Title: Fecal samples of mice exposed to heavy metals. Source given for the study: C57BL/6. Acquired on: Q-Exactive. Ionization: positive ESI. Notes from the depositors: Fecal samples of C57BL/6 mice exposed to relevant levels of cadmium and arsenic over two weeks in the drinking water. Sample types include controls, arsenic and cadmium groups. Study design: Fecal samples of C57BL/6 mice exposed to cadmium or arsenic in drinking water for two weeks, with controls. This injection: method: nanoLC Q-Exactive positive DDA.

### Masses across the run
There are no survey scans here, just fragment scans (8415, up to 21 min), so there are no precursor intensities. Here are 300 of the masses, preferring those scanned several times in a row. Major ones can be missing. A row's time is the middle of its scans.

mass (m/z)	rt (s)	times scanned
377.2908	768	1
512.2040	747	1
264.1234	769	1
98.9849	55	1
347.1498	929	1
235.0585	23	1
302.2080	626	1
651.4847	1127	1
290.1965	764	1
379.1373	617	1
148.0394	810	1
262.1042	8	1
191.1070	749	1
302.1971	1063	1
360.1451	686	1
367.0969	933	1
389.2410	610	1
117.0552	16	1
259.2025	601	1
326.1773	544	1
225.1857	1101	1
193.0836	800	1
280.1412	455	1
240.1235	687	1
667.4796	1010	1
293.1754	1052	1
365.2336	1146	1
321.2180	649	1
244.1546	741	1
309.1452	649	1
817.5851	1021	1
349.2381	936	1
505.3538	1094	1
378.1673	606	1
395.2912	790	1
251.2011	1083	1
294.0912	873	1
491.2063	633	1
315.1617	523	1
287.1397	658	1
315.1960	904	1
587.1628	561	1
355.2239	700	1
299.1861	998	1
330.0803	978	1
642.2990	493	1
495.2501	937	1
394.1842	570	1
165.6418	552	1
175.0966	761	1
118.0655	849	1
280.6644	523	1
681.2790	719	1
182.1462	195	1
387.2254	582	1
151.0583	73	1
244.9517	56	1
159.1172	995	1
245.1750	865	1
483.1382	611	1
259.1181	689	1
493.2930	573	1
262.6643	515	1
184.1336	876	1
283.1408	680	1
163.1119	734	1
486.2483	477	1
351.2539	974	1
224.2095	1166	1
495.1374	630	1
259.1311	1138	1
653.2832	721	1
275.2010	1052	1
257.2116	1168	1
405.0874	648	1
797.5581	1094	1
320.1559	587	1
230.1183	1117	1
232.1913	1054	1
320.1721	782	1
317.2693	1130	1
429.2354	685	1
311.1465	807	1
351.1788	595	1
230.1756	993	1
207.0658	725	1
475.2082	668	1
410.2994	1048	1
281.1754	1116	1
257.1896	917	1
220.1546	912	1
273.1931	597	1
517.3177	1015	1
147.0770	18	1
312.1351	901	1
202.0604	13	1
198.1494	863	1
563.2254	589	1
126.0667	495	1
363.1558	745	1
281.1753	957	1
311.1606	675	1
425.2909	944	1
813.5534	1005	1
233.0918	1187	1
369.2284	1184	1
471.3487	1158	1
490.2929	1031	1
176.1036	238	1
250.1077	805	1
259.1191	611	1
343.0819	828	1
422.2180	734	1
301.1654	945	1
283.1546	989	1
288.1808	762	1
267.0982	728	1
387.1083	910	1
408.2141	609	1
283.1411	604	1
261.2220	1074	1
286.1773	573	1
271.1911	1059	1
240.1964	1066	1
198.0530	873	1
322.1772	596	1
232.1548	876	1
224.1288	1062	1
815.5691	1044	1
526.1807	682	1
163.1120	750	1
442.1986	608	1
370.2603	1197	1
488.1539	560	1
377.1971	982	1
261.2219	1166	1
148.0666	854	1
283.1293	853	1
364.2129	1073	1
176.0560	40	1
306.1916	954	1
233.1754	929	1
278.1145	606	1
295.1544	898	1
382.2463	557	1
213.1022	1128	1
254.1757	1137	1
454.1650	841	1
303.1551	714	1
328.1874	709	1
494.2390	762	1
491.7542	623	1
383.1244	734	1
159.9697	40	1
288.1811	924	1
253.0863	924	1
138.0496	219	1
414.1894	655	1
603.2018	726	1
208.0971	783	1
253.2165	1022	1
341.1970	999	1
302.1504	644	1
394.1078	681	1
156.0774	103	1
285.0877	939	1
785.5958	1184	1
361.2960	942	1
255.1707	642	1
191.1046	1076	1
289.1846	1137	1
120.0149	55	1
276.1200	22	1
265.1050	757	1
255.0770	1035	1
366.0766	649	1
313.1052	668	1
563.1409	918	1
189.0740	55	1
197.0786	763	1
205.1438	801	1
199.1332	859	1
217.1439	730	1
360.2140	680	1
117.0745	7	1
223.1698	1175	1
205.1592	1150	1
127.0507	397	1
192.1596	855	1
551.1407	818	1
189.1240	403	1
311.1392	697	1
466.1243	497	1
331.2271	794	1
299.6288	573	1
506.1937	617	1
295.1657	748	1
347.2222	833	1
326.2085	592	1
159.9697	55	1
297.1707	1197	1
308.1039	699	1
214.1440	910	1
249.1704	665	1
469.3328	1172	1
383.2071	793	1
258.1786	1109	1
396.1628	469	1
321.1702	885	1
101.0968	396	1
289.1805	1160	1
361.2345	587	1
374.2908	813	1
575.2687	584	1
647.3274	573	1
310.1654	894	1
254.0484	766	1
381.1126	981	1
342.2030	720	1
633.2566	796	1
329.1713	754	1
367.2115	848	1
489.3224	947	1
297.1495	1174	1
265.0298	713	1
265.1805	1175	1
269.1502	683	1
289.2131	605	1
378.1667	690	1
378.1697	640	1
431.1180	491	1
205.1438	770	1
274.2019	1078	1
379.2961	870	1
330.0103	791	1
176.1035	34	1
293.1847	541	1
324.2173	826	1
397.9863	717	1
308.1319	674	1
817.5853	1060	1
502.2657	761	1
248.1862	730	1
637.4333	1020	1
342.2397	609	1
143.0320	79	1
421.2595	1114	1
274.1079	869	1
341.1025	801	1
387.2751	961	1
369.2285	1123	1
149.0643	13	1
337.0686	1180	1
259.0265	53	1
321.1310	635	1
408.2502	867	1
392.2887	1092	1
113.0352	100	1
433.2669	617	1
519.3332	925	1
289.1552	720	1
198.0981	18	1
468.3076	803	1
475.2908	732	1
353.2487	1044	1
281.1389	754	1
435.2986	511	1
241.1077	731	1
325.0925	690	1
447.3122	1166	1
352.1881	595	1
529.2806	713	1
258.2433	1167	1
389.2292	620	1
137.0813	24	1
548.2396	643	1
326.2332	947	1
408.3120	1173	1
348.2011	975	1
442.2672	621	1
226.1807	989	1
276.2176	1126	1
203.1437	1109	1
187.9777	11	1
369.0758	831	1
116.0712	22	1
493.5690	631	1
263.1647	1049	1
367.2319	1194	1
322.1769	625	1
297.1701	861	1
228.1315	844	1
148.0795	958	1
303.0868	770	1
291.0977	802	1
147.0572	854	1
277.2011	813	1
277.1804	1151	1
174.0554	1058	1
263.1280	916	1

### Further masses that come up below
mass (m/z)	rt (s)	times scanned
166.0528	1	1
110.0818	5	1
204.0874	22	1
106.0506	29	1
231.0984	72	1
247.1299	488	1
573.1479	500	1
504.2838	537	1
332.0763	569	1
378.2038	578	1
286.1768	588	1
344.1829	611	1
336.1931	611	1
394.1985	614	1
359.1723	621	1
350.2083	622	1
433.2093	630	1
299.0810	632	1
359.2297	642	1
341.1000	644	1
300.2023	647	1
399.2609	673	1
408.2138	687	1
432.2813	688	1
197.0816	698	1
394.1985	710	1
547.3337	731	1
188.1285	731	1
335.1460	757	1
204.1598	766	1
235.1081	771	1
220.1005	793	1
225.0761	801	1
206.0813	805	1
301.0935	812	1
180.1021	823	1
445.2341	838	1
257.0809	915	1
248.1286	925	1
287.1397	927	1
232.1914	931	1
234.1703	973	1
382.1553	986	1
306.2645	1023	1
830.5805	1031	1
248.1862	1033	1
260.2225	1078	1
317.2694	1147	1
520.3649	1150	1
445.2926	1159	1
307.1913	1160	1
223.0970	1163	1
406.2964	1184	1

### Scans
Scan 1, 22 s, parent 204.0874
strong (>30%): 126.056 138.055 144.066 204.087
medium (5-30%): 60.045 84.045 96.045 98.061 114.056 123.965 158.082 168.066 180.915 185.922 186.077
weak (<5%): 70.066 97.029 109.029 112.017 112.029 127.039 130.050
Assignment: Likely N-acetylglucosamine, CC(=O)NC1C(O)OC(CO)C(O)C1O or a close isomer (C8H15NO6, [M+H-H2O]+). (p = 0.76). Likely class: Organooxygen compounds.
Fragment ions:
  60.045 C2H6NO+
  84.045 C4H6NO+
  96.045 C5H6NO+
  97.029 C5H5O2+
  98.061 C5H8NO+
  114.056 C5H8NO2+ loss of C3H6O3
  126.056 C6H8NO2+ loss of C2H6O3
  130.050 C5H8NO3+ loss of C3H6O2
  138.055 C7H8NO2+
  144.066 C6H10NO3+ loss of C2H4O2
  158.082 C7H12NO3+ loss of CH2O2
  168.066 C8H10NO3+ loss of 2 H2O
  186.077 C8H12NO4+ loss of H2O
  204.087 C8H14NO5+ (precursor)
Structure candidates for C8H15NO6 [M+H-H2O]+, most likely first:
  N-acetylglucosamine, CC(=O)NC1C(O)OC(CO)C(O)C1O, p=0.44
  N-Acetyl-D-Mannosamine, CC(=O)NC(C=O)C(O)C(O)C(O)CO, p=0.05
  something else, p=0.51

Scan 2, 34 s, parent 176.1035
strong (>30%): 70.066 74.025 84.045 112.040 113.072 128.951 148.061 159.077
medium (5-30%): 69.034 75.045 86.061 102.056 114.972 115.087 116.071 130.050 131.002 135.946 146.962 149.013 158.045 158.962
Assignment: Tentatively Citrulline, NC(=O)NCCCC(N)C(=O)O or a related isomer (C6H13N3O3, [M+H]+). (p = 0.63).
Fragment ions:
  69.034 C4H5O+
  70.066 C4H8N+
  74.025 C2H4NO2+
  75.045 C3H7O2+
  84.045 C4H6NO+ loss of C2H8N2O2
  86.061 C4H8NO+ loss of C2H6N2O2
  102.056 C4H8NO2+ loss of C2H6N2O
  112.040 C5H6NO2+
  113.072 C5H9N2O+ loss of CH5NO2
  115.087 C5H11N2O+ loss of CH3NO2
  116.071 C5H10NO2+ loss of CH4N2O
  130.050 C5H8NO3+ loss of CH6N2
  159.077 C6H11N2O3+ loss of NH3
Structure candidates for C6H13N3O3 [M+H]+, most likely first:
  Citrulline, NC(=O)NCCCC(N)C(=O)O, p=0.26
  something else, p=0.74

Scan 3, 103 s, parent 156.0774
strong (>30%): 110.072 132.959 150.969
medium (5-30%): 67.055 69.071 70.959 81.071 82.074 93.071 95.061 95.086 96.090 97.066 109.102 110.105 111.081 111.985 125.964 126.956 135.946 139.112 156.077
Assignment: [M+H]+ of C6H9N3O2; best candidate, uncertain: histidine, NC(Cc1c[nH]cn1)C(=O)O.

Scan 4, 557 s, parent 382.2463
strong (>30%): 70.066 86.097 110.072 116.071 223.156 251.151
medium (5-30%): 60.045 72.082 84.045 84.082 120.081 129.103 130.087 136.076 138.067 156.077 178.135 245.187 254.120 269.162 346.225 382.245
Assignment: Tentatively CCC(C)C(NC(=O)C(Cc1cnc[nH]1)NC(=O)C(N)CC(C)C)C(=O)O or a related isomer (C18H31N5O4, [M+H]+). (p = 0.52). Likely class: Polypeptides.
Fragment ions:
  60.045 C2H6NO+
  70.066 C4H8N+
  72.082 C4H10N+
  84.045 C4H6NO+
  84.082 C5H10N+
  86.097 C5H12N+
  110.072 C5H8N3+
  116.071 C5H10NO2+
  120.081 C8H10N+
  129.103 C6H13N2O+
  130.087 C6H12NO2+
  136.076 C8H10NO+
  138.067 C6H8N3O+
  156.077 C6H10N3O2+
  178.135 C10H16N3+
  223.156 C11H19N4O+
  245.187 C12H25N2O3+
  251.151 C12H19N4O2+
  269.162 C12H21N4O3+
  346.225 C18H28N5O2+ loss of 2 H2O
  382.245 C18H32N5O4+ (precursor)

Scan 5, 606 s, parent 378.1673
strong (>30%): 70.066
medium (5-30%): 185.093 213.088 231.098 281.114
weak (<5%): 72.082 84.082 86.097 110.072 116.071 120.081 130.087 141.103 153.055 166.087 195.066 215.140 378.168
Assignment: Tentatively Pro-Asp-Phe, O=C(O)CC(NC(=O)C1CCCN1)C(=O)NC(Cc1ccccc1)C(=O)O or a related isomer (C18H23N3O6, [M+H]+). (p = 0.53).
Fragment ions:
  70.066 C4H8N+
  84.082 C5H10N+
  116.071 C5H10NO2+
  120.081 C8H10N+
  185.093 C8H13N2O3+
  213.088 C9H13N2O4+
  215.140 C10H19N2O3+
  231.098 C9H15N2O5+
  281.114 C13H17N2O5+ loss of C5H7NO
  378.168 C18H24N3O6+ (precursor)
Structure candidates for C18H23N3O6 [M+H]+, most likely first:
  Pro-Asp-Phe, O=C(O)CC(NC(=O)C1CCCN1)C(=O)NC(Cc1ccccc1)C(=O)O, p=0.43
  something else, p=0.57

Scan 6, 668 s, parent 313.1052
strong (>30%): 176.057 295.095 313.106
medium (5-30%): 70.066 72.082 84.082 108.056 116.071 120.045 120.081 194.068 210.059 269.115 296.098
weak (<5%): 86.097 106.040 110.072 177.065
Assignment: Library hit: Pteroic acid; C14H12N6O3; [M+H]+; Nc1nc(=O)c2nc(CNc3ccc(C(=O)O)cc3)cnc2[nH]1. Compound class: Organoheterocyclic compounds / Pteridines and derivatives.
Fragment ions:
  106.040 C5H4N3+
  108.056 C5H6N3+
  120.045 C7H6NO+
  176.057 C7H6N5O+ (*Cc1cnc2[nH]c(N)nc(=O)c2n1)
  194.068 C7H8N5O2+
  269.115 C13H13N6O+ loss of CO2
  295.095 C14H11N6O2+ loss of H2O
  313.106 C14H13N6O3+ (precursor)

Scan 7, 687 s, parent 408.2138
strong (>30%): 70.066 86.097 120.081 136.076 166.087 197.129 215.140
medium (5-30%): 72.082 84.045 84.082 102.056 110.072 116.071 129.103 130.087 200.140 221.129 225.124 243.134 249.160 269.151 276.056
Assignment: Tentatively Glu-Ile-Phe, CCC(C)C(NC(=O)C(N)CCC(=O)O)C(=O)NC(Cc1ccccc1)C(=O)O or a related isomer (C20H29N3O6, [M+H]+). (p = 0.53). Likely class: Polypeptides.
Fragment ions:
  70.066 C4H8N+
  72.082 C4H10N+
  84.045 C4H6NO+
  84.082 C5H10N+
  86.097 C5H12N+
  102.056 C4H8NO2+
  110.072 C5H8N3+
  116.071 C5H10NO2+
  120.081 C8H10N+
  129.103 C6H13N2O+
  130.087 C6H12NO2+
  136.076 C8H10NO+
  166.087 C9H12NO2+
  197.129 C10H17N2O2+
  200.140 C9H18N3O2+
  215.140 C10H19N2O3+
  221.129 C12H17N2O2+
  225.124 C11H17N2O3+
  243.134 C11H19N2O4+
  249.160 C14H21N2O2+
  269.151 C13H21N2O4+

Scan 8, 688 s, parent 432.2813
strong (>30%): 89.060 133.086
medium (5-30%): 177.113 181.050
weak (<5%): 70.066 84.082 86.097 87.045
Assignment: [M+NH4]+ of C18H38O10: Nonaethylene glycol, OCCOCCOCCOCCOCCOCCOCCOCCOCCO, or an isomer much like it. (p = 0.91). Likely class: Organooxygen compounds.
Fragment ions:
  87.045 C4H7O2+
  89.060 C4H9O2+
  133.086 C6H13O3+
  177.113 C8H17O4+
  181.050 C9H9O4+
Structure candidates for C18H38O10 [M+NH4]+, most likely first:
  Nonaethylene glycol, OCCOCCOCCOCCOCCOCCOCCOCCOCCO, p=0.43
  something else, p=0.57

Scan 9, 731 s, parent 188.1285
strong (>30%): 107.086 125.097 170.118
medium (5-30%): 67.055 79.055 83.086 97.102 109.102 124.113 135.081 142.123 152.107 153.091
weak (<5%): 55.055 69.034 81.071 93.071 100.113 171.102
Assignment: [M+H]+ of C9H17NO3; best candidate, uncertain: 9-amino-9-oxononanoic acid, NC(=O)CCCCCCCC(=O)O. (p = 0.53). Likely class: Fatty Acyls.
Fragment ions:
  67.055 C5H7+
  79.055 C6H7+
  83.086 C6H11+
  93.071 C7H9+
  97.102 C7H13+ loss of C2H5NO3
  107.086 C8H11+
  109.102 C8H13+ loss of CH5NO3
  124.113 C8H14N+ loss of CH2O2 + H2O
  125.097 C8H13O+ loss of CH5NO2
  135.081 C9H11O+ loss of 2 H2O + NH3
  142.123 C8H16NO+ loss of CH2O2
  152.107 C9H14NO+ loss of 2 H2O
  153.091 C9H13O2+ loss of H2O + NH3
  170.118 C9H16NO2+ loss of H2O
Structure candidates for C9H17NO3 [M+H]+, most likely first:
  9-amino-9-oxononanoic acid, NC(=O)CCCCCCCC(=O)O, p=0.53
  8-amino-7-oxononanoic acid, CC(N)C(=O)CCCCCC(=O)O, p=0.07
  8-amino-2-methyl-8-oxooctanoic acid, CC(CCCCCC(N)=O)C(=O)O, p=0.05
  something else, p=0.35

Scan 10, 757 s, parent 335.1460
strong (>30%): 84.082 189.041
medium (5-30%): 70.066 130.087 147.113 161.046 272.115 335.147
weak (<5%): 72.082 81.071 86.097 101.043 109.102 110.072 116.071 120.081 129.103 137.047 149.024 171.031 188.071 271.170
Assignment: Likely Lipoyllysine, NC(CCCCNC(=O)CCCCC1CCSS1)C(=O)O (C14H26N2O3S2, [M+H]+). (p = 0.70). Likely class: Dithiolanes.
Fragment ions:
  70.066 C4H8N+
  84.082 C5H10N+
  86.097 C5H12N+
  101.043 C5H9S+
  130.087 C6H12NO2+ (*CCCCC(N)C(=O)O)
  147.113 C6H15N2O2+ (*NCCCCC(N)C(=O)O)
  161.046 C7H13S2+ (*CCCCC1CCSS1)
  189.041 C8H13OS2+ (*C(=O)CCCCC1CCSS1)
  272.115 C13H22NOS2+ loss of CH5NO2
  335.147 C14H27N2O3S2+ (precursor)
Structure candidates for C14H26N2O3S2 [M+H]+, most likely first:
  Lipoyllysine, NC(CCCCNC(=O)CCCCC1CCSS1)C(=O)O, p=0.70
  6-amino-2-[5-(dithiolan-3-yl)pentanoylamino]hexanoic acid, NCCCCC(NC(=O)CCCCC1CCSS1)C(=O)O, p=0.04
  something else, p=0.26

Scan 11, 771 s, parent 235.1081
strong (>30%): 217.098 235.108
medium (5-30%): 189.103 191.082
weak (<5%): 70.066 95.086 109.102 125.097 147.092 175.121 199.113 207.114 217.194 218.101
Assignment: [M+H]+ of C12H14N2O3; best candidate, uncertain: 4-(2-hydroxyethyl)-6,7-dimethyl-1H-quinoxaline-2,3-dione, Cc1cc2[nH]c(=O)c(=O)n(CCO)c2cc1C. (p = 0.54).
Fragment ions:
  70.066 C4H8N+
  147.092 C9H11N2+ loss of C3H4O3
  189.103 C11H13N2O+ loss of CH2O2
  191.082 C10H11N2O2+ loss of C2H4O
  217.098 C12H13N2O2+ loss of H2O
  235.108 C12H15N2O3+ (precursor)
Structure candidates for C12H14N2O3 [M+H]+, most likely first:
  4-(2-hydroxyethyl)-6,7-dimethyl-1H-quinoxaline-2,3-dione, Cc1cc2[nH]c(=O)c(=O)n(CCO)c2cc1C, p=0.54
  something else, p=0.46

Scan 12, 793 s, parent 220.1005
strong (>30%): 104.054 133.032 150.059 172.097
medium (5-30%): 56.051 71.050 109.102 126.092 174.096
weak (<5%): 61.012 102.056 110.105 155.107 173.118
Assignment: Putatively Met-C4:0 (C9H17NO3S, [M+H]+): CCCC(=O)NC(CCSC)C(=O)O.
Fragment ions:
  56.051 C3H6N+
  61.012 C2H5S+
  71.050 C4H7O+ (*C(=O)CCC)
  102.056 C4H8NO2+
  104.054 C4H10NS+
  126.092 C7H12NO+ loss of C2H6O2S
  133.032 C5H9O2S+ (*C(CCSC)C(=O)O)
  150.059 C5H12NO2S+ (*NC(CCSC)C(=O)O)
  172.097 C8H14NO3+ loss of CH4S
  174.096 C8H16NOS+ loss of CH2O2

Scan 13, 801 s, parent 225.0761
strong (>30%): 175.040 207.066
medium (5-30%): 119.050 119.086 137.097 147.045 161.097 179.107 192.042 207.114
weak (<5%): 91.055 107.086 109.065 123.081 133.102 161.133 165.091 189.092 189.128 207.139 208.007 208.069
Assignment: Formula C11H12O5, ion [M+H]+. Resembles Sinapic acid (COc1cc(C=CC(=O)O)cc(OC)c1O) but not peak for peak; possibly an isomer. Belongs to Cinnamic acids and derivatives.
Fragment ions:
  91.055 C7H7+
  119.050 C8H7O+
  147.045 C9H7O2+ loss of C2H6O3
  175.040 C10H7O3+
  192.042 C10H8O4+•
  207.066 C11H11O4+ loss of H2O

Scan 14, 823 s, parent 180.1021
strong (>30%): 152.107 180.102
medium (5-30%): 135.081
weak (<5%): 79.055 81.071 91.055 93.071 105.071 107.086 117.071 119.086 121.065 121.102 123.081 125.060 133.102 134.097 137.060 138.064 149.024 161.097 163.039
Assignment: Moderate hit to fusaric acid, CCCCc1ccc(C(=O)O)nc1; C10H13NO2 as [M+H]+. The formula is firmer than the structure. Compound class: Organoheterocyclic compounds > Pyridines and derivatives.
Fragment ions:
  79.055 C6H7+
  91.055 C7H7+ loss of C3H7NO2
  93.071 C7H9+ loss of C3H5NO2
  107.086 C8H11+ loss of C2H3NO2
  117.071 C9H9+ loss of CH5NO2
  134.097 C9H12N+ loss of CH2O2
  152.107 C9H14NO+ loss of CO
  180.102 C10H14NO2+ (precursor)

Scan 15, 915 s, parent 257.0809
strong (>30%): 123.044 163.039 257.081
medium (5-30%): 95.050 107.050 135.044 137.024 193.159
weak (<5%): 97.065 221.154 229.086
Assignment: Dihydrodaidzein, C15H12O4, [M+H]+, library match (level 2). SMILES O=C1c2ccc(O)cc2OCC1c1ccc(O)cc1. Class: Phenylpropanoids and polyketides / Isoflavonoids.
Fragment ions:
  95.050 C6H7O+ (*c1ccc(O)cc1)
  107.050 C7H7O+
  123.044 C7H7O2+
  135.044 C8H7O2+
  137.024 C7H5O3+
  163.039 C9H7O3+ (*C1COc2cc(O)ccc2C1=O)
  229.086 C14H13O3+ loss of CO
  257.081 C15H13O4+ (precursor)

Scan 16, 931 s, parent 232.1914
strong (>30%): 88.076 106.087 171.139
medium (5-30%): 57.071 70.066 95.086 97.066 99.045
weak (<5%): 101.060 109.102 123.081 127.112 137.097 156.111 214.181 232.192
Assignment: Likely N,N-bis(2-hydroxyethyl)octanamide, CCCCCCCC(=O)N(CCO)CCO (C12H25NO3, [M+H]+). (p = 0.76). Likely class: Fatty Acyls.
Fragment ions:
  57.071 C4H9+ (*CCCC)
  70.066 C4H8N+
  88.076 C4H10NO+
  95.086 C7H11+
  97.066 C6H9O+
  99.045 C5H7O2+
  106.087 C4H12NO2+ (*N(CCO)CCO)
  109.102 C8H13+
  127.112 C8H15O+ (*C(=O)CCCCCCC)
  171.139 C10H19O2+ loss of C2H7NO
  214.181 C12H24NO2+ loss of H2O
  232.192 C12H26NO3+ (precursor)
Structure candidates for C12H25NO3 [M+H]+, most likely first:
  N,N-bis(2-hydroxyethyl)octanamide, CCCCCCCC(=O)N(CCO)CCO, p=0.76
  something else, p=0.24

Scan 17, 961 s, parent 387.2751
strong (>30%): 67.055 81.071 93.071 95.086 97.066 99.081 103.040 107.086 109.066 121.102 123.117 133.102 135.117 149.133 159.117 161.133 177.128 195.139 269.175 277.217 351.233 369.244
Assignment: A weak lead: MG 18:2;O2, C21H38O6, [M+H]+. (p = 0.51).
Fragment ions:
  67.055 C5H7+
  81.071 C6H9+
  93.071 C7H9+
  95.086 C7H11+
  97.066 C6H9O+
  99.081 C6H11O+
  103.040 C4H7O3+
  107.086 C8H11+
  109.066 C7H9O+
  121.102 C9H13+
  123.117 C9H15+
  133.102 C10H13+
  135.117 C10H15+
  149.133 C11H17+
  159.117 C12H15+
  161.133 C12H17+
  177.128 C12H17O+
  195.139 C12H19O2+
  277.217 C18H29O2+

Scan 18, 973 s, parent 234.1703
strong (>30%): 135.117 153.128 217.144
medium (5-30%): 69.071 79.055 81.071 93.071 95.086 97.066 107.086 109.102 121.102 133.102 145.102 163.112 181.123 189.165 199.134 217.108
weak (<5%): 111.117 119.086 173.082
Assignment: [M+NH4]+ of C11H20O4; best candidate, uncertain: Undecanedioic acid, O=C(O)CCCCCCCCCC(=O)O. (p = 0.65).
Fragment ions:
  69.071 C5H9+
  79.055 C6H7+
  81.071 C6H9+
  93.071 C7H9+
  95.086 C7H11+
  97.066 C6H9O+
  107.086 C8H11+
  109.102 C8H13+
  111.117 C8H15+
  119.086 C9H11+
  121.102 C9H13+
  133.102 C10H13+
  135.117 C10H15+
  145.102 C11H13+
  153.128 C10H17O+
  163.112 C11H15O+
  181.123 C11H17O2+ loss of 2 H2O + NH3
  199.134 C11H19O3+ loss of H2O + NH3
  217.144 C11H21O4+ loss of NH3
Structure candidates for C11H20O4 [M+NH4]+, most likely first:
  Undecanedioic acid, O=C(O)CCCCCCCCCC(=O)O, p=0.65
  something else, p=0.35

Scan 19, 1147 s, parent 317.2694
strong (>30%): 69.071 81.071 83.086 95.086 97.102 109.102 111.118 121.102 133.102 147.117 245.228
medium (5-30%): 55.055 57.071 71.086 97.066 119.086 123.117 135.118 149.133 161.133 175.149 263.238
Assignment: Likely 9,10-Dihydroxystearic acid, CCCCCCCCC(O)C(O)CCCCCCCC(=O)O or a close isomer (C18H36O4, [M+H]+). (p = 0.84). Likely class: Fatty Acyls.
Fragment ions:
  55.055 C4H7+
  57.071 C4H9+
  69.071 C5H9+
  71.086 C5H11+
  81.071 C6H9+
  83.086 C6H11+
  95.086 C7H11+
  97.066 C6H9O+
  97.102 C7H13+
  109.102 C8H13+
  111.118 C8H15+
  119.086 C9H11+
  121.102 C9H13+
  123.117 C9H15+
  133.102 C10H13+
  135.118 C10H15+
  147.117 C11H15+
  149.133 C11H17+
  161.133 C12H17+
  245.228 C18H29+
  263.238 C18H31O+ loss of 3 H2O

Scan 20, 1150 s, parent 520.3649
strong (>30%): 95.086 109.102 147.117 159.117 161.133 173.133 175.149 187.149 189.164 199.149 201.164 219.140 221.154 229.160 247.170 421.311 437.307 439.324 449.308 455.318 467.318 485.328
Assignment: Tentatively ilexgeninA, CC1CCC2(C(=O)O)CCC3(C)C(=CCC4C5(C)CCC(O)C(C)(C(=O)O)C5CCC43C)C2C1(C)O or a related isomer (C30H46O6, [M+NH4]+). (p = 0.52). Likely class: Prenol lipids.
Fragment ions:
  95.086 C7H11+
  109.102 C8H13+
  147.117 C11H15+
  159.117 C12H15+
  161.133 C12H17+
  173.133 C13H17+
  175.149 C13H19+
  187.149 C14H19+
  189.164 C14H21+
  199.149 C15H19+
  201.164 C15H21+
  219.140 C14H19O2+
  221.154 C14H21O2+
  229.160 C16H21O+
  247.170 C16H23O2+
  421.311 C29H41O2+
  437.307 C29H41O3+
  439.324 C29H43O3+
  449.308 C30H41O3+
  455.318 C29H43O4+
  467.318 C30H43O4+ loss of 2 H2O + NH3
  485.328 C30H45O5+ loss of H2O + NH3

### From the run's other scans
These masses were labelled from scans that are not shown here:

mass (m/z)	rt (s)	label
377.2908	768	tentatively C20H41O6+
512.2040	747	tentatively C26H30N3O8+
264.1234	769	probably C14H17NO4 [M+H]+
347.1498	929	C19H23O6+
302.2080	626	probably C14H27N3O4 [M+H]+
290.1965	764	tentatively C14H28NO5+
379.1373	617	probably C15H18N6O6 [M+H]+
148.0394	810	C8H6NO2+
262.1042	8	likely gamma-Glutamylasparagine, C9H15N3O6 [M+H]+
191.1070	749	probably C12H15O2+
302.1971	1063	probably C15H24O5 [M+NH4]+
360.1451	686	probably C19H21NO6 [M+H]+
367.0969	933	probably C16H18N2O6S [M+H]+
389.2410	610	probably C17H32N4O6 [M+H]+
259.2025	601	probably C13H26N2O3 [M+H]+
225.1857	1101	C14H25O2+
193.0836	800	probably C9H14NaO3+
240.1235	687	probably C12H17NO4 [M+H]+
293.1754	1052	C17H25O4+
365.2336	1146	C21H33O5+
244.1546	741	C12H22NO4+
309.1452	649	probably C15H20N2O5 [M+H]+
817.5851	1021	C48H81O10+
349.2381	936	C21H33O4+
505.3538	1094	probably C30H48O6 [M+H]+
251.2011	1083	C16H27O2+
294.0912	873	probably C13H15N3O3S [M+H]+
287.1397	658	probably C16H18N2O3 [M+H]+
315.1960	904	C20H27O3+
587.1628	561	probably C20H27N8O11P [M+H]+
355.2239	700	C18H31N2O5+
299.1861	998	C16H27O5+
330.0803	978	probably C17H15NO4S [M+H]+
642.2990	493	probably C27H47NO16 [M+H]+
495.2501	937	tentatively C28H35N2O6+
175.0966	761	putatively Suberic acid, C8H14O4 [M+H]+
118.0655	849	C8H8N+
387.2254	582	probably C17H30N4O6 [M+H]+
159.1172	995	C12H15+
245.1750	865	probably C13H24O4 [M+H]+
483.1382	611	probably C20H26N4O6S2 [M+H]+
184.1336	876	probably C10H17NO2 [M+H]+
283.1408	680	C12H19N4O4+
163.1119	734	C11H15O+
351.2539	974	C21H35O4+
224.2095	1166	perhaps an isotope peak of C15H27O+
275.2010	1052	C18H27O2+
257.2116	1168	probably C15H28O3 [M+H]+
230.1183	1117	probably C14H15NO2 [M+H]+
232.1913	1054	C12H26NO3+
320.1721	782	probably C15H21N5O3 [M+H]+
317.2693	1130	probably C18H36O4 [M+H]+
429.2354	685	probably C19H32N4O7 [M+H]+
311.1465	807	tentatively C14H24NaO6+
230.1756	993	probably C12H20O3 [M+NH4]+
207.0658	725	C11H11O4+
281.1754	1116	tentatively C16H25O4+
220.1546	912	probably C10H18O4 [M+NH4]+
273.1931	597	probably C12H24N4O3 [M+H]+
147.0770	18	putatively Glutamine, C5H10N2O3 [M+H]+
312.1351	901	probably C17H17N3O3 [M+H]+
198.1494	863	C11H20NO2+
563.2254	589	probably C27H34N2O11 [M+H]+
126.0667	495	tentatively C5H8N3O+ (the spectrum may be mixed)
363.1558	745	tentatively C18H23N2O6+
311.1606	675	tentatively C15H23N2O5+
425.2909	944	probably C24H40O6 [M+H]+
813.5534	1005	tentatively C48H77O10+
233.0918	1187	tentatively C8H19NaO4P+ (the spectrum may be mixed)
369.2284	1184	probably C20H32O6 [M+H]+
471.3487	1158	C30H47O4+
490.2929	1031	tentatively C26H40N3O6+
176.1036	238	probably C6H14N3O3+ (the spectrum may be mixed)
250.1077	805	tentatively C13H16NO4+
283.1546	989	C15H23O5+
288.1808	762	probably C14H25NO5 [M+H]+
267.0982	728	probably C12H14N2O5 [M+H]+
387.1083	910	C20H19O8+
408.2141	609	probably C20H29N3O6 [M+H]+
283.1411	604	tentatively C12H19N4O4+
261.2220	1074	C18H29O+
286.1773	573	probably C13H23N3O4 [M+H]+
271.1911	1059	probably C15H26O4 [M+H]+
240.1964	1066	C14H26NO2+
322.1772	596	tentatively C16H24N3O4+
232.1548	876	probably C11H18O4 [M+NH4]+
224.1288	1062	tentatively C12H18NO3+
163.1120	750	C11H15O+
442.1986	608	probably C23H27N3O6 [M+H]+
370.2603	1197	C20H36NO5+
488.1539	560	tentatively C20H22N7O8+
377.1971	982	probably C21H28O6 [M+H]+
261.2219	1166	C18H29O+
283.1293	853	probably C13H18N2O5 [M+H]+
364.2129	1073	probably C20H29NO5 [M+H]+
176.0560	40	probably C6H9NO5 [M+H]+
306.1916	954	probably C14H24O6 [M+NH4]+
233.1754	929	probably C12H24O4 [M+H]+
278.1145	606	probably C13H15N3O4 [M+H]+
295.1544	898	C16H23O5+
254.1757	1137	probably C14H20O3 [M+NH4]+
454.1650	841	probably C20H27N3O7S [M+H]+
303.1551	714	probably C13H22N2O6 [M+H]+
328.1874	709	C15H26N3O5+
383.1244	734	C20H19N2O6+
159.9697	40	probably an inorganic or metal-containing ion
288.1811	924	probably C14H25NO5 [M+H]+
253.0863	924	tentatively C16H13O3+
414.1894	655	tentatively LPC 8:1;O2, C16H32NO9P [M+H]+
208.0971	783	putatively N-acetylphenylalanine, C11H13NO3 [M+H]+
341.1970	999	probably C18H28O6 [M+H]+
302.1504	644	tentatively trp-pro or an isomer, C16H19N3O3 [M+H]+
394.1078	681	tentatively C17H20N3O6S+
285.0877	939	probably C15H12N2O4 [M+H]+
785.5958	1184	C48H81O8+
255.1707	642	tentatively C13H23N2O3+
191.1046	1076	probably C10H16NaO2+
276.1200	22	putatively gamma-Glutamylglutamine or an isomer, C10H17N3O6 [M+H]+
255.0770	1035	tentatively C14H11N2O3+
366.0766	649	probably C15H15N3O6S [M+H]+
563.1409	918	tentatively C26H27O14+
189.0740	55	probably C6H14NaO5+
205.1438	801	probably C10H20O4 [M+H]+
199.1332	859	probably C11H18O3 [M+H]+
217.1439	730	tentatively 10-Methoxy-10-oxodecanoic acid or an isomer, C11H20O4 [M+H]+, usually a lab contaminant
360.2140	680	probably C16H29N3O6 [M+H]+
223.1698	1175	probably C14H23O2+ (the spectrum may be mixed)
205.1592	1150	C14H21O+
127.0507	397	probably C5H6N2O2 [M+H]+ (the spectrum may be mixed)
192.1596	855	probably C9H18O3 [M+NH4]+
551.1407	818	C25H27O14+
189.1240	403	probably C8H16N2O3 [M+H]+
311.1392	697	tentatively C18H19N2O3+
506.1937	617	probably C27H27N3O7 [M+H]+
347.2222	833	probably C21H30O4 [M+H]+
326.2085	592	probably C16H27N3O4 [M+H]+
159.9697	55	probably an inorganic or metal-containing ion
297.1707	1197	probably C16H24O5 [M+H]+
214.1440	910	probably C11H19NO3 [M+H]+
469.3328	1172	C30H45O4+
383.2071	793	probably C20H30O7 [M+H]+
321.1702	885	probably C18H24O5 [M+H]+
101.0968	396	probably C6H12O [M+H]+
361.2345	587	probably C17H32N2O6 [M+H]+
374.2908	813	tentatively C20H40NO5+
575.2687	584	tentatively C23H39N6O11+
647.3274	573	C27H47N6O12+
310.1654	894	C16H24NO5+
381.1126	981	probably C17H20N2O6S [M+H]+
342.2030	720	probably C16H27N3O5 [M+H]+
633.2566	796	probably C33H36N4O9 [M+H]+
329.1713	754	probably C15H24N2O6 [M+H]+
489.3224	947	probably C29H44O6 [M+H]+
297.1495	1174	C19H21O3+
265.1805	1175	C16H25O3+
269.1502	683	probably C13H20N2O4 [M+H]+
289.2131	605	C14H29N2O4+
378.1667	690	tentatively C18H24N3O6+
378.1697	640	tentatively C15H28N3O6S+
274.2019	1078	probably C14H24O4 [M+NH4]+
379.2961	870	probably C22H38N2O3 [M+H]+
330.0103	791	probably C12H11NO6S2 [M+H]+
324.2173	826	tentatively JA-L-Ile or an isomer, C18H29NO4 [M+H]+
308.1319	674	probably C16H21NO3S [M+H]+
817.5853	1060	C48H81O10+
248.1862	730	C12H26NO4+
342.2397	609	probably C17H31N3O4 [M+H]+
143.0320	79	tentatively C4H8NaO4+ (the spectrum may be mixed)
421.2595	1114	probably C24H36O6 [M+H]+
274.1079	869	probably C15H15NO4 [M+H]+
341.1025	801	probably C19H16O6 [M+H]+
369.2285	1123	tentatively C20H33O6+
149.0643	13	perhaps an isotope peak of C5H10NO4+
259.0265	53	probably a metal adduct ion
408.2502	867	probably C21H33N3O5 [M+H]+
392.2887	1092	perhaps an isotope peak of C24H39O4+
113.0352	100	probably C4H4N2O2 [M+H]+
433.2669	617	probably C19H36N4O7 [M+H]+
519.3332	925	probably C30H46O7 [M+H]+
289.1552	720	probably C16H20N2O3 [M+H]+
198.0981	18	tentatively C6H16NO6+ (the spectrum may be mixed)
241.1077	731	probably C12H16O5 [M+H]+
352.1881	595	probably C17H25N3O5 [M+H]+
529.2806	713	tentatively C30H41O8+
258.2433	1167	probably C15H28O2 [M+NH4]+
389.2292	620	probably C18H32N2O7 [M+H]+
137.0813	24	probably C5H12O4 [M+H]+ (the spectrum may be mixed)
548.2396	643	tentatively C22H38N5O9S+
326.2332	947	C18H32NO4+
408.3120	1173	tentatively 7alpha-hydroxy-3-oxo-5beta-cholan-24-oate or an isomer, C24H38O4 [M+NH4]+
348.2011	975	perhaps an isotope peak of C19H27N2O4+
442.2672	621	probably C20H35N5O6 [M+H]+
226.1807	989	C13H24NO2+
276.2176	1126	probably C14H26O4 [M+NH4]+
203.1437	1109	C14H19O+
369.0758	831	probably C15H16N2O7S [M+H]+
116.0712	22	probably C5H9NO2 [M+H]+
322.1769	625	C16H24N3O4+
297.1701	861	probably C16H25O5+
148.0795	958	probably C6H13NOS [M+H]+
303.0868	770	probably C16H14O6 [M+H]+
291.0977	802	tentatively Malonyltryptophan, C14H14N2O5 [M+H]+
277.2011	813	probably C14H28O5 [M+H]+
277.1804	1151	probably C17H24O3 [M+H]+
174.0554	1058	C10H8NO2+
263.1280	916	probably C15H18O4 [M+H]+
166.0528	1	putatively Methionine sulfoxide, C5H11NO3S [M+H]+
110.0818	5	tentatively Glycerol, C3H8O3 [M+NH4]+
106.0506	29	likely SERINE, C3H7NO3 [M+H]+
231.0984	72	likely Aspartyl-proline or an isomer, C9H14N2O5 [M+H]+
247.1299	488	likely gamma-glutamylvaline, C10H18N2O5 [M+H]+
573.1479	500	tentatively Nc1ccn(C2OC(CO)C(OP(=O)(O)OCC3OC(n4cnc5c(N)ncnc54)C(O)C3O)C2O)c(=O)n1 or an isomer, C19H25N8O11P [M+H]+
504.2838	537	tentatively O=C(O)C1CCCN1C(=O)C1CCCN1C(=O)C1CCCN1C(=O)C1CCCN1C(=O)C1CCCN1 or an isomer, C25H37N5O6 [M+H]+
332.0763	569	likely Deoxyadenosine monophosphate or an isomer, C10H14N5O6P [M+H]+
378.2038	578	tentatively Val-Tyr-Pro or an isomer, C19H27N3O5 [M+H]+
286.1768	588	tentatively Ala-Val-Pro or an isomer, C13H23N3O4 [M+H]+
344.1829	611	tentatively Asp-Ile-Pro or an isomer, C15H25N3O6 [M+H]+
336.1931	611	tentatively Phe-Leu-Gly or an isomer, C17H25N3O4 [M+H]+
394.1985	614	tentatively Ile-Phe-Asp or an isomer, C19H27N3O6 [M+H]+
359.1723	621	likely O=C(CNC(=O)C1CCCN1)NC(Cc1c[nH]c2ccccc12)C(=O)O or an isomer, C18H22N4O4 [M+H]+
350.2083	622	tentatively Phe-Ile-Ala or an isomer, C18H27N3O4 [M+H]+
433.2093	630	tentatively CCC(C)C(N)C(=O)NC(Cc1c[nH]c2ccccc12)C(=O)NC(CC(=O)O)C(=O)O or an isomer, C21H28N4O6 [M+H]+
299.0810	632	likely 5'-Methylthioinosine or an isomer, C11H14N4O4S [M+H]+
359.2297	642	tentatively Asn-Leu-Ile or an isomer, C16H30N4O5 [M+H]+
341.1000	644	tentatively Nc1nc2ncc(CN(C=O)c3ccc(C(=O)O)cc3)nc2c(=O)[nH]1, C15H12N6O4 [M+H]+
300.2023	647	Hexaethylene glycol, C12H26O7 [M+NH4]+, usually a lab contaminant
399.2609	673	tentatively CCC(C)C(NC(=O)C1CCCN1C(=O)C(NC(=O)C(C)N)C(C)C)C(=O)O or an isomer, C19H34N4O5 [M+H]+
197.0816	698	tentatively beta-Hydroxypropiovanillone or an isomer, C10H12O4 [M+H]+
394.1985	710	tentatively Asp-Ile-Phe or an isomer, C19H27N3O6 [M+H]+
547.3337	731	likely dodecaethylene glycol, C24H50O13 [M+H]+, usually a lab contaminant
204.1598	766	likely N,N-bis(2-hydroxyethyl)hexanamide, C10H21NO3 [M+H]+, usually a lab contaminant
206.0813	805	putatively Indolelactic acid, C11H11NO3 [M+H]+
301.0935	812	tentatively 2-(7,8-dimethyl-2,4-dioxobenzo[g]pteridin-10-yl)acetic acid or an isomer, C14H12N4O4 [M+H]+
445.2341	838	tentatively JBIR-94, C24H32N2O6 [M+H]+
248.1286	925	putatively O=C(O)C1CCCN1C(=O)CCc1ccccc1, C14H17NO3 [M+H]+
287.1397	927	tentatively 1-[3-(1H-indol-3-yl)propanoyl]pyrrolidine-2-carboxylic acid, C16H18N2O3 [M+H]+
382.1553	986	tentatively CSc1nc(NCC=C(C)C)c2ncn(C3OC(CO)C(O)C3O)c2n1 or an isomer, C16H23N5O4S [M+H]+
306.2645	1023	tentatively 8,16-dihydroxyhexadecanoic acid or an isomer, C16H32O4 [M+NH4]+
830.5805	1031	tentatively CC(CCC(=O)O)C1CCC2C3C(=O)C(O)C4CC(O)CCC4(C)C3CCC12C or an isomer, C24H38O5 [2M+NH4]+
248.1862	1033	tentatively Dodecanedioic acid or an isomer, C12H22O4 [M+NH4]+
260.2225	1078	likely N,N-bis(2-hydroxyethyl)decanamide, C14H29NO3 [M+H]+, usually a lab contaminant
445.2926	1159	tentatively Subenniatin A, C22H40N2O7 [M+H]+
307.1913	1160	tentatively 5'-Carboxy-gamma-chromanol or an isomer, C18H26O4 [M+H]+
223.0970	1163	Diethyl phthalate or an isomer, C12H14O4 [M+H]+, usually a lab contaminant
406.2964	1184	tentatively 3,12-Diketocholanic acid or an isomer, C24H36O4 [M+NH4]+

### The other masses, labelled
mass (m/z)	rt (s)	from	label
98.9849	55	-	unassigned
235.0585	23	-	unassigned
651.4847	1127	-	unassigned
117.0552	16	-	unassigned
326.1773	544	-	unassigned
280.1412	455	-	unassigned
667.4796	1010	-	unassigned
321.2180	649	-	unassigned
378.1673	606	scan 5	tentatively Pro-Asp-Phe or an isomer, C18H23N3O6 [M+H]+
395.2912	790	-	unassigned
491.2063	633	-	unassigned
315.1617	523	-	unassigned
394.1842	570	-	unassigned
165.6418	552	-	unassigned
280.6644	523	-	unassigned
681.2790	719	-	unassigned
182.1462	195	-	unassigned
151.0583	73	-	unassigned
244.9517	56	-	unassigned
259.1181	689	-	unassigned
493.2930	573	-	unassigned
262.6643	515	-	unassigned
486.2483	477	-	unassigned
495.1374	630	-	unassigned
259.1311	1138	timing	probably [M+Na]+ of the molecule that gives 254.1757 (C14H20O3)
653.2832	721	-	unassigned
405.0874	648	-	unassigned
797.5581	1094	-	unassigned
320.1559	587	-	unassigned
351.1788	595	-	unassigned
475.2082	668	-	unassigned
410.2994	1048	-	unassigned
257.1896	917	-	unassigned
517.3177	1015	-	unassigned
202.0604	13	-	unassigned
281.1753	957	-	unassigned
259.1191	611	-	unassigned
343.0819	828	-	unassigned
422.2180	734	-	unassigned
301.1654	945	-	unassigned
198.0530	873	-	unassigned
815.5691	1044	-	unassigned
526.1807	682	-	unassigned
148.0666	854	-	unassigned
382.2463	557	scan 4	tentatively CCC(C)C(NC(=O)C(Cc1cnc[nH]1)NC(=O)C(N)CC(C)C)C(=O)O or an isomer, C18H31N5O4 [M+H]+
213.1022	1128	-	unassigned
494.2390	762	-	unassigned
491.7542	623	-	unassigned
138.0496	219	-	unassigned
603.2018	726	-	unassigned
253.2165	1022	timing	probably [M+H-2H2O]+ of the molecule that gives 306.2645 (tentatively 8,16-dihydroxyhexadecanoic acid or an isomer)
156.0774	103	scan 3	tentatively histidine, C6H9N3O2 [M+H]+
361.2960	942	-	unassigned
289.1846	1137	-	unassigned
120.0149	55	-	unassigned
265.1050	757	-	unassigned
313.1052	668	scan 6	putatively Pteroic acid, C14H12N6O3 [M+H]+
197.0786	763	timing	probably [M+Na]+ of the molecule that gives 175.0966 (putatively Suberic acid)
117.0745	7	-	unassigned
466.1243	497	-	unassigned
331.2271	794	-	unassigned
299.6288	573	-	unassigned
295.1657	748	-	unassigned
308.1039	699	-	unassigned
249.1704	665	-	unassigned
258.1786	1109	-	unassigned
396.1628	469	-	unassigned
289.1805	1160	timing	probably [M+H-H2O]+ of the molecule that gives 307.1913 (tentatively 5'-Carboxy-gamma-chromanol or an isomer)
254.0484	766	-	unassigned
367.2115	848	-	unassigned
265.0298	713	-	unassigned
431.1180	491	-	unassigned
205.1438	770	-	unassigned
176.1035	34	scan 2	tentatively Citrulline or an isomer, C6H13N3O3 [M+H]+
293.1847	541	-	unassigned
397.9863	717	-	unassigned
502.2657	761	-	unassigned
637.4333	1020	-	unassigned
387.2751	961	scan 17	tentatively MG 18:2;O2, C21H38O6 [M+H]+
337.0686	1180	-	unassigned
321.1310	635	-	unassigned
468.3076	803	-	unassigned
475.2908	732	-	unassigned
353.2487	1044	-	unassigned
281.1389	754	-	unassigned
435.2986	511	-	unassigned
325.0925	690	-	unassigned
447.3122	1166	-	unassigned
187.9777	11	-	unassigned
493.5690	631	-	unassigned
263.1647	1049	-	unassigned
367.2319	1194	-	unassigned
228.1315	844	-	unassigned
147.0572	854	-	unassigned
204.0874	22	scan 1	likely N-acetylglucosamine or an isomer, C8H15NO6 [M+H-H2O]+
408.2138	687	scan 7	tentatively Glu-Ile-Phe or an isomer, C20H29N3O6 [M+H]+
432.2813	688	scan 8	Nonaethylene glycol or an isomer, C18H38O10 [M+NH4]+, usually a lab contaminant
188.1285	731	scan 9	tentatively 9-amino-9-oxononanoic acid, C9H17NO3 [M+H]+
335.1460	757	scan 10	likely Lipoyllysine, C14H26N2O3S2 [M+H]+
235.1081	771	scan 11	tentatively 4-(2-hydroxyethyl)-6,7-dimethyl-1H-quinoxaline-2,3-dione, C12H14N2O3 [M+H]+
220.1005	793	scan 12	putatively Met-C4:0, C9H17NO3S [M+H]+
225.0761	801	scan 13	tentatively Sinapic acid or an isomer, C11H12O5 [M+H]+
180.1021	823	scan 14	tentatively fusaric acid or an isomer, C10H13NO2 [M+H]+
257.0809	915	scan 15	putatively Dihydrodaidzein, C15H12O4 [M+H]+
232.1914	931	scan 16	likely N,N-bis(2-hydroxyethyl)octanamide, C12H25NO3 [M+H]+, usually a lab contaminant
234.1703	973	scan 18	tentatively Undecanedioic acid, C11H20O4 [M+NH4]+
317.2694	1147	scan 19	likely 9,10-Dihydroxystearic acid or an isomer, C18H36O4 [M+H]+
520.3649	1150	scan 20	tentatively ilexgeninA or an isomer, C30H46O6 [M+NH4]+

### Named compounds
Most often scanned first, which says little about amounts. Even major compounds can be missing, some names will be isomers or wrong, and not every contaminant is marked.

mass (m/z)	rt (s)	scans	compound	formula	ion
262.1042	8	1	likely gamma-Glutamylasparagine	C9H15N3O6	[M+H]+
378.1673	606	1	tentatively Pro-Asp-Phe or an isomer	C18H23N3O6	[M+H]+
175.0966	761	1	putatively Suberic acid	C8H14O4	[M+H]+
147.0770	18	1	putatively Glutamine	C5H10N2O3	[M+H]+
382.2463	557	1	tentatively CCC(C)C(NC(=O)C(Cc1cnc[nH]1)NC(=O)C(N)CC(C)C)C(=O)O or an isomer	C18H31N5O4	[M+H]+
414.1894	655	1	tentatively LPC 8:1;O2	C16H32NO9P	[M+H]+
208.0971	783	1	putatively N-acetylphenylalanine	C11H13NO3	[M+H]+
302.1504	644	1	tentatively trp-pro or an isomer	C16H19N3O3	[M+H]+
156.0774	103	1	tentatively histidine	C6H9N3O2	[M+H]+
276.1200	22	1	putatively gamma-Glutamylglutamine or an isomer	C10H17N3O6	[M+H]+
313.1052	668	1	putatively Pteroic acid	C14H12N6O3	[M+H]+
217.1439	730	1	tentatively 10-Methoxy-10-oxodecanoic acid or an isomer, usually a lab contaminant	C11H20O4	[M+H]+
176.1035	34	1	tentatively Citrulline or an isomer	C6H13N3O3	[M+H]+
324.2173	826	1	tentatively JA-L-Ile or an isomer	C18H29NO4	[M+H]+
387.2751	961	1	tentatively MG 18:2;O2	C21H38O6	[M+H]+
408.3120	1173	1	tentatively 7alpha-hydroxy-3-oxo-5beta-cholan-24-oate or an isomer	C24H38O4	[M+NH4]+
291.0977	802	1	tentatively Malonyltryptophan	C14H14N2O5	[M+H]+
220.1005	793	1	putatively Met-C4:0	C9H17NO3S	[M+H]+
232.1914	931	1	likely N,N-bis(2-hydroxyethyl)octanamide, usually a lab contaminant	C12H25NO3	[M+H]+
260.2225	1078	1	likely N,N-bis(2-hydroxyethyl)decanamide, usually a lab contaminant	C14H29NO3	[M+H]+
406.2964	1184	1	tentatively 3,12-Diketocholanic acid or an isomer	C24H36O4	[M+NH4]+
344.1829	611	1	tentatively Asp-Ile-Pro or an isomer	C15H25N3O6	[M+H]+
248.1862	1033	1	tentatively Dodecanedioic acid or an isomer	C12H22O4	[M+NH4]+
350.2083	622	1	tentatively Phe-Ile-Ala or an isomer	C18H27N3O4	[M+H]+
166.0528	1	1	putatively Methionine sulfoxide	C5H11NO3S	[M+H]+
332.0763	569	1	likely Deoxyadenosine monophosphate or an isomer	C10H14N5O6P	[M+H]+
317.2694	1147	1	likely 9,10-Dihydroxystearic acid or an isomer	C18H36O4	[M+H]+
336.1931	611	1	tentatively Phe-Leu-Gly or an isomer	C17H25N3O4	[M+H]+
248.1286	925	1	putatively O=C(O)C1CCCN1C(=O)CCc1ccccc1	C14H17NO3	[M+H]+
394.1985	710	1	tentatively Asp-Ile-Phe or an isomer	C19H27N3O6	[M+H]+
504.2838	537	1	tentatively O=C(O)C1CCCN1C(=O)C1CCCN1C(=O)C1CCCN1C(=O)C1CCCN1C(=O)C1CCCN1 or an isomer	C25H37N5O6	[M+H]+
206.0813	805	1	putatively Indolelactic acid	C11H11NO3	[M+H]+
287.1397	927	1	tentatively 1-[3-(1H-indol-3-yl)propanoyl]pyrrolidine-2-carboxylic acid	C16H18N2O3	[M+H]+
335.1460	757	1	likely Lipoyllysine	C14H26N2O3S2	[M+H]+
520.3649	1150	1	tentatively ilexgeninA or an isomer	C30H46O6	[M+NH4]+
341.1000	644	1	tentatively Nc1nc2ncc(CN(C=O)c3ccc(C(=O)O)cc3)nc2c(=O)[nH]1	C15H12N6O4	[M+H]+
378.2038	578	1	tentatively Val-Tyr-Pro or an isomer	C19H27N3O5	[M+H]+
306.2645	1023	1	tentatively 8,16-dihydroxyhexadecanoic acid or an isomer	C16H32O4	[M+NH4]+
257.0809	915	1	putatively Dihydrodaidzein	C15H12O4	[M+H]+
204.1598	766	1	likely N,N-bis(2-hydroxyethyl)hexanamide, usually a lab contaminant	C10H21NO3	[M+H]+
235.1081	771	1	tentatively 4-(2-hydroxyethyl)-6,7-dimethyl-1H-quinoxaline-2,3-dione	C12H14N2O3	[M+H]+
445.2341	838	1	tentatively JBIR-94	C24H32N2O6	[M+H]+
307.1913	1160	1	tentatively 5'-Carboxy-gamma-chromanol or an isomer	C18H26O4	[M+H]+
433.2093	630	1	tentatively CCC(C)C(N)C(=O)NC(Cc1c[nH]c2ccccc12)C(=O)NC(CC(=O)O)C(=O)O or an isomer	C21H28N4O6	[M+H]+
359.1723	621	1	likely O=C(CNC(=O)C1CCCN1)NC(Cc1c[nH]c2ccccc12)C(=O)O or an isomer	C18H22N4O4	[M+H]+
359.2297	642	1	tentatively Asn-Leu-Ile or an isomer	C16H30N4O5	[M+H]+
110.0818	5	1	tentatively Glycerol	C3H8O3	[M+NH4]+
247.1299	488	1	likely gamma-glutamylvaline	C10H18N2O5	[M+H]+
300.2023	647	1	Hexaethylene glycol, usually a lab contaminant	C12H26O7	[M+NH4]+
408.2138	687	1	tentatively Glu-Ile-Phe or an isomer	C20H29N3O6	[M+H]+
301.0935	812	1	tentatively 2-(7,8-dimethyl-2,4-dioxobenzo[g]pteridin-10-yl)acetic acid or an isomer	C14H12N4O4	[M+H]+
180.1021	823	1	tentatively fusaric acid or an isomer	C10H13NO2	[M+H]+
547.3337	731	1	likely dodecaethylene glycol, usually a lab contaminant	C24H50O13	[M+H]+
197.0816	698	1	tentatively beta-Hydroxypropiovanillone or an isomer	C10H12O4	[M+H]+
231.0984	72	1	likely Aspartyl-proline or an isomer	C9H14N2O5	[M+H]+
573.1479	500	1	tentatively Nc1ccn(C2OC(CO)C(OP(=O)(O)OCC3OC(n4cnc5c(N)ncnc54)C(O)C3O)C2O)c(=O)n1 or an isomer	C19H25N8O11P	[M+H]+
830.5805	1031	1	tentatively CC(CCC(=O)O)C1CCC2C3C(=O)C(O)C4CC(O)CCC4(C)C3CCC12C or an isomer	C24H38O5	[2M+NH4]+
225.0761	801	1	tentatively Sinapic acid or an isomer	C11H12O5	[M+H]+
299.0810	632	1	likely 5'-Methylthioinosine or an isomer	C11H14N4O4S	[M+H]+
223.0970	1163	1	Diethyl phthalate or an isomer, usually a lab contaminant	C12H14O4	[M+H]+
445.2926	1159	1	tentatively Subenniatin A	C22H40N2O7	[M+H]+
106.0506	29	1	likely SERINE	C3H7NO3	[M+H]+
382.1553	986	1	tentatively CSc1nc(NCC=C(C)C)c2ncn(C3OC(CO)C(O)C3O)c2n1 or an isomer	C16H23N5O4S	[M+H]+
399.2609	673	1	tentatively CCC(C)C(NC(=O)C1CCCN1C(=O)C(NC(=O)C(C)N)C(C)C)C(=O)O or an isomer	C19H34N4O5	[M+H]+
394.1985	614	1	tentatively Ile-Phe-Asp or an isomer	C19H27N3O6	[M+H]+
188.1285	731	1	tentatively 9-amino-9-oxononanoic acid	C9H17NO3	[M+H]+
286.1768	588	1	tentatively Ala-Val-Pro or an isomer	C13H23N3O4	[M+H]+
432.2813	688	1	Nonaethylene glycol or an isomer, usually a lab contaminant	C18H38O10	[M+NH4]+
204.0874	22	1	likely N-acetylglucosamine or an isomer	C8H15NO6	[M+H-H2O]+
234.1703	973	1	tentatively Undecanedioic acid	C11H20O4	[M+NH4]+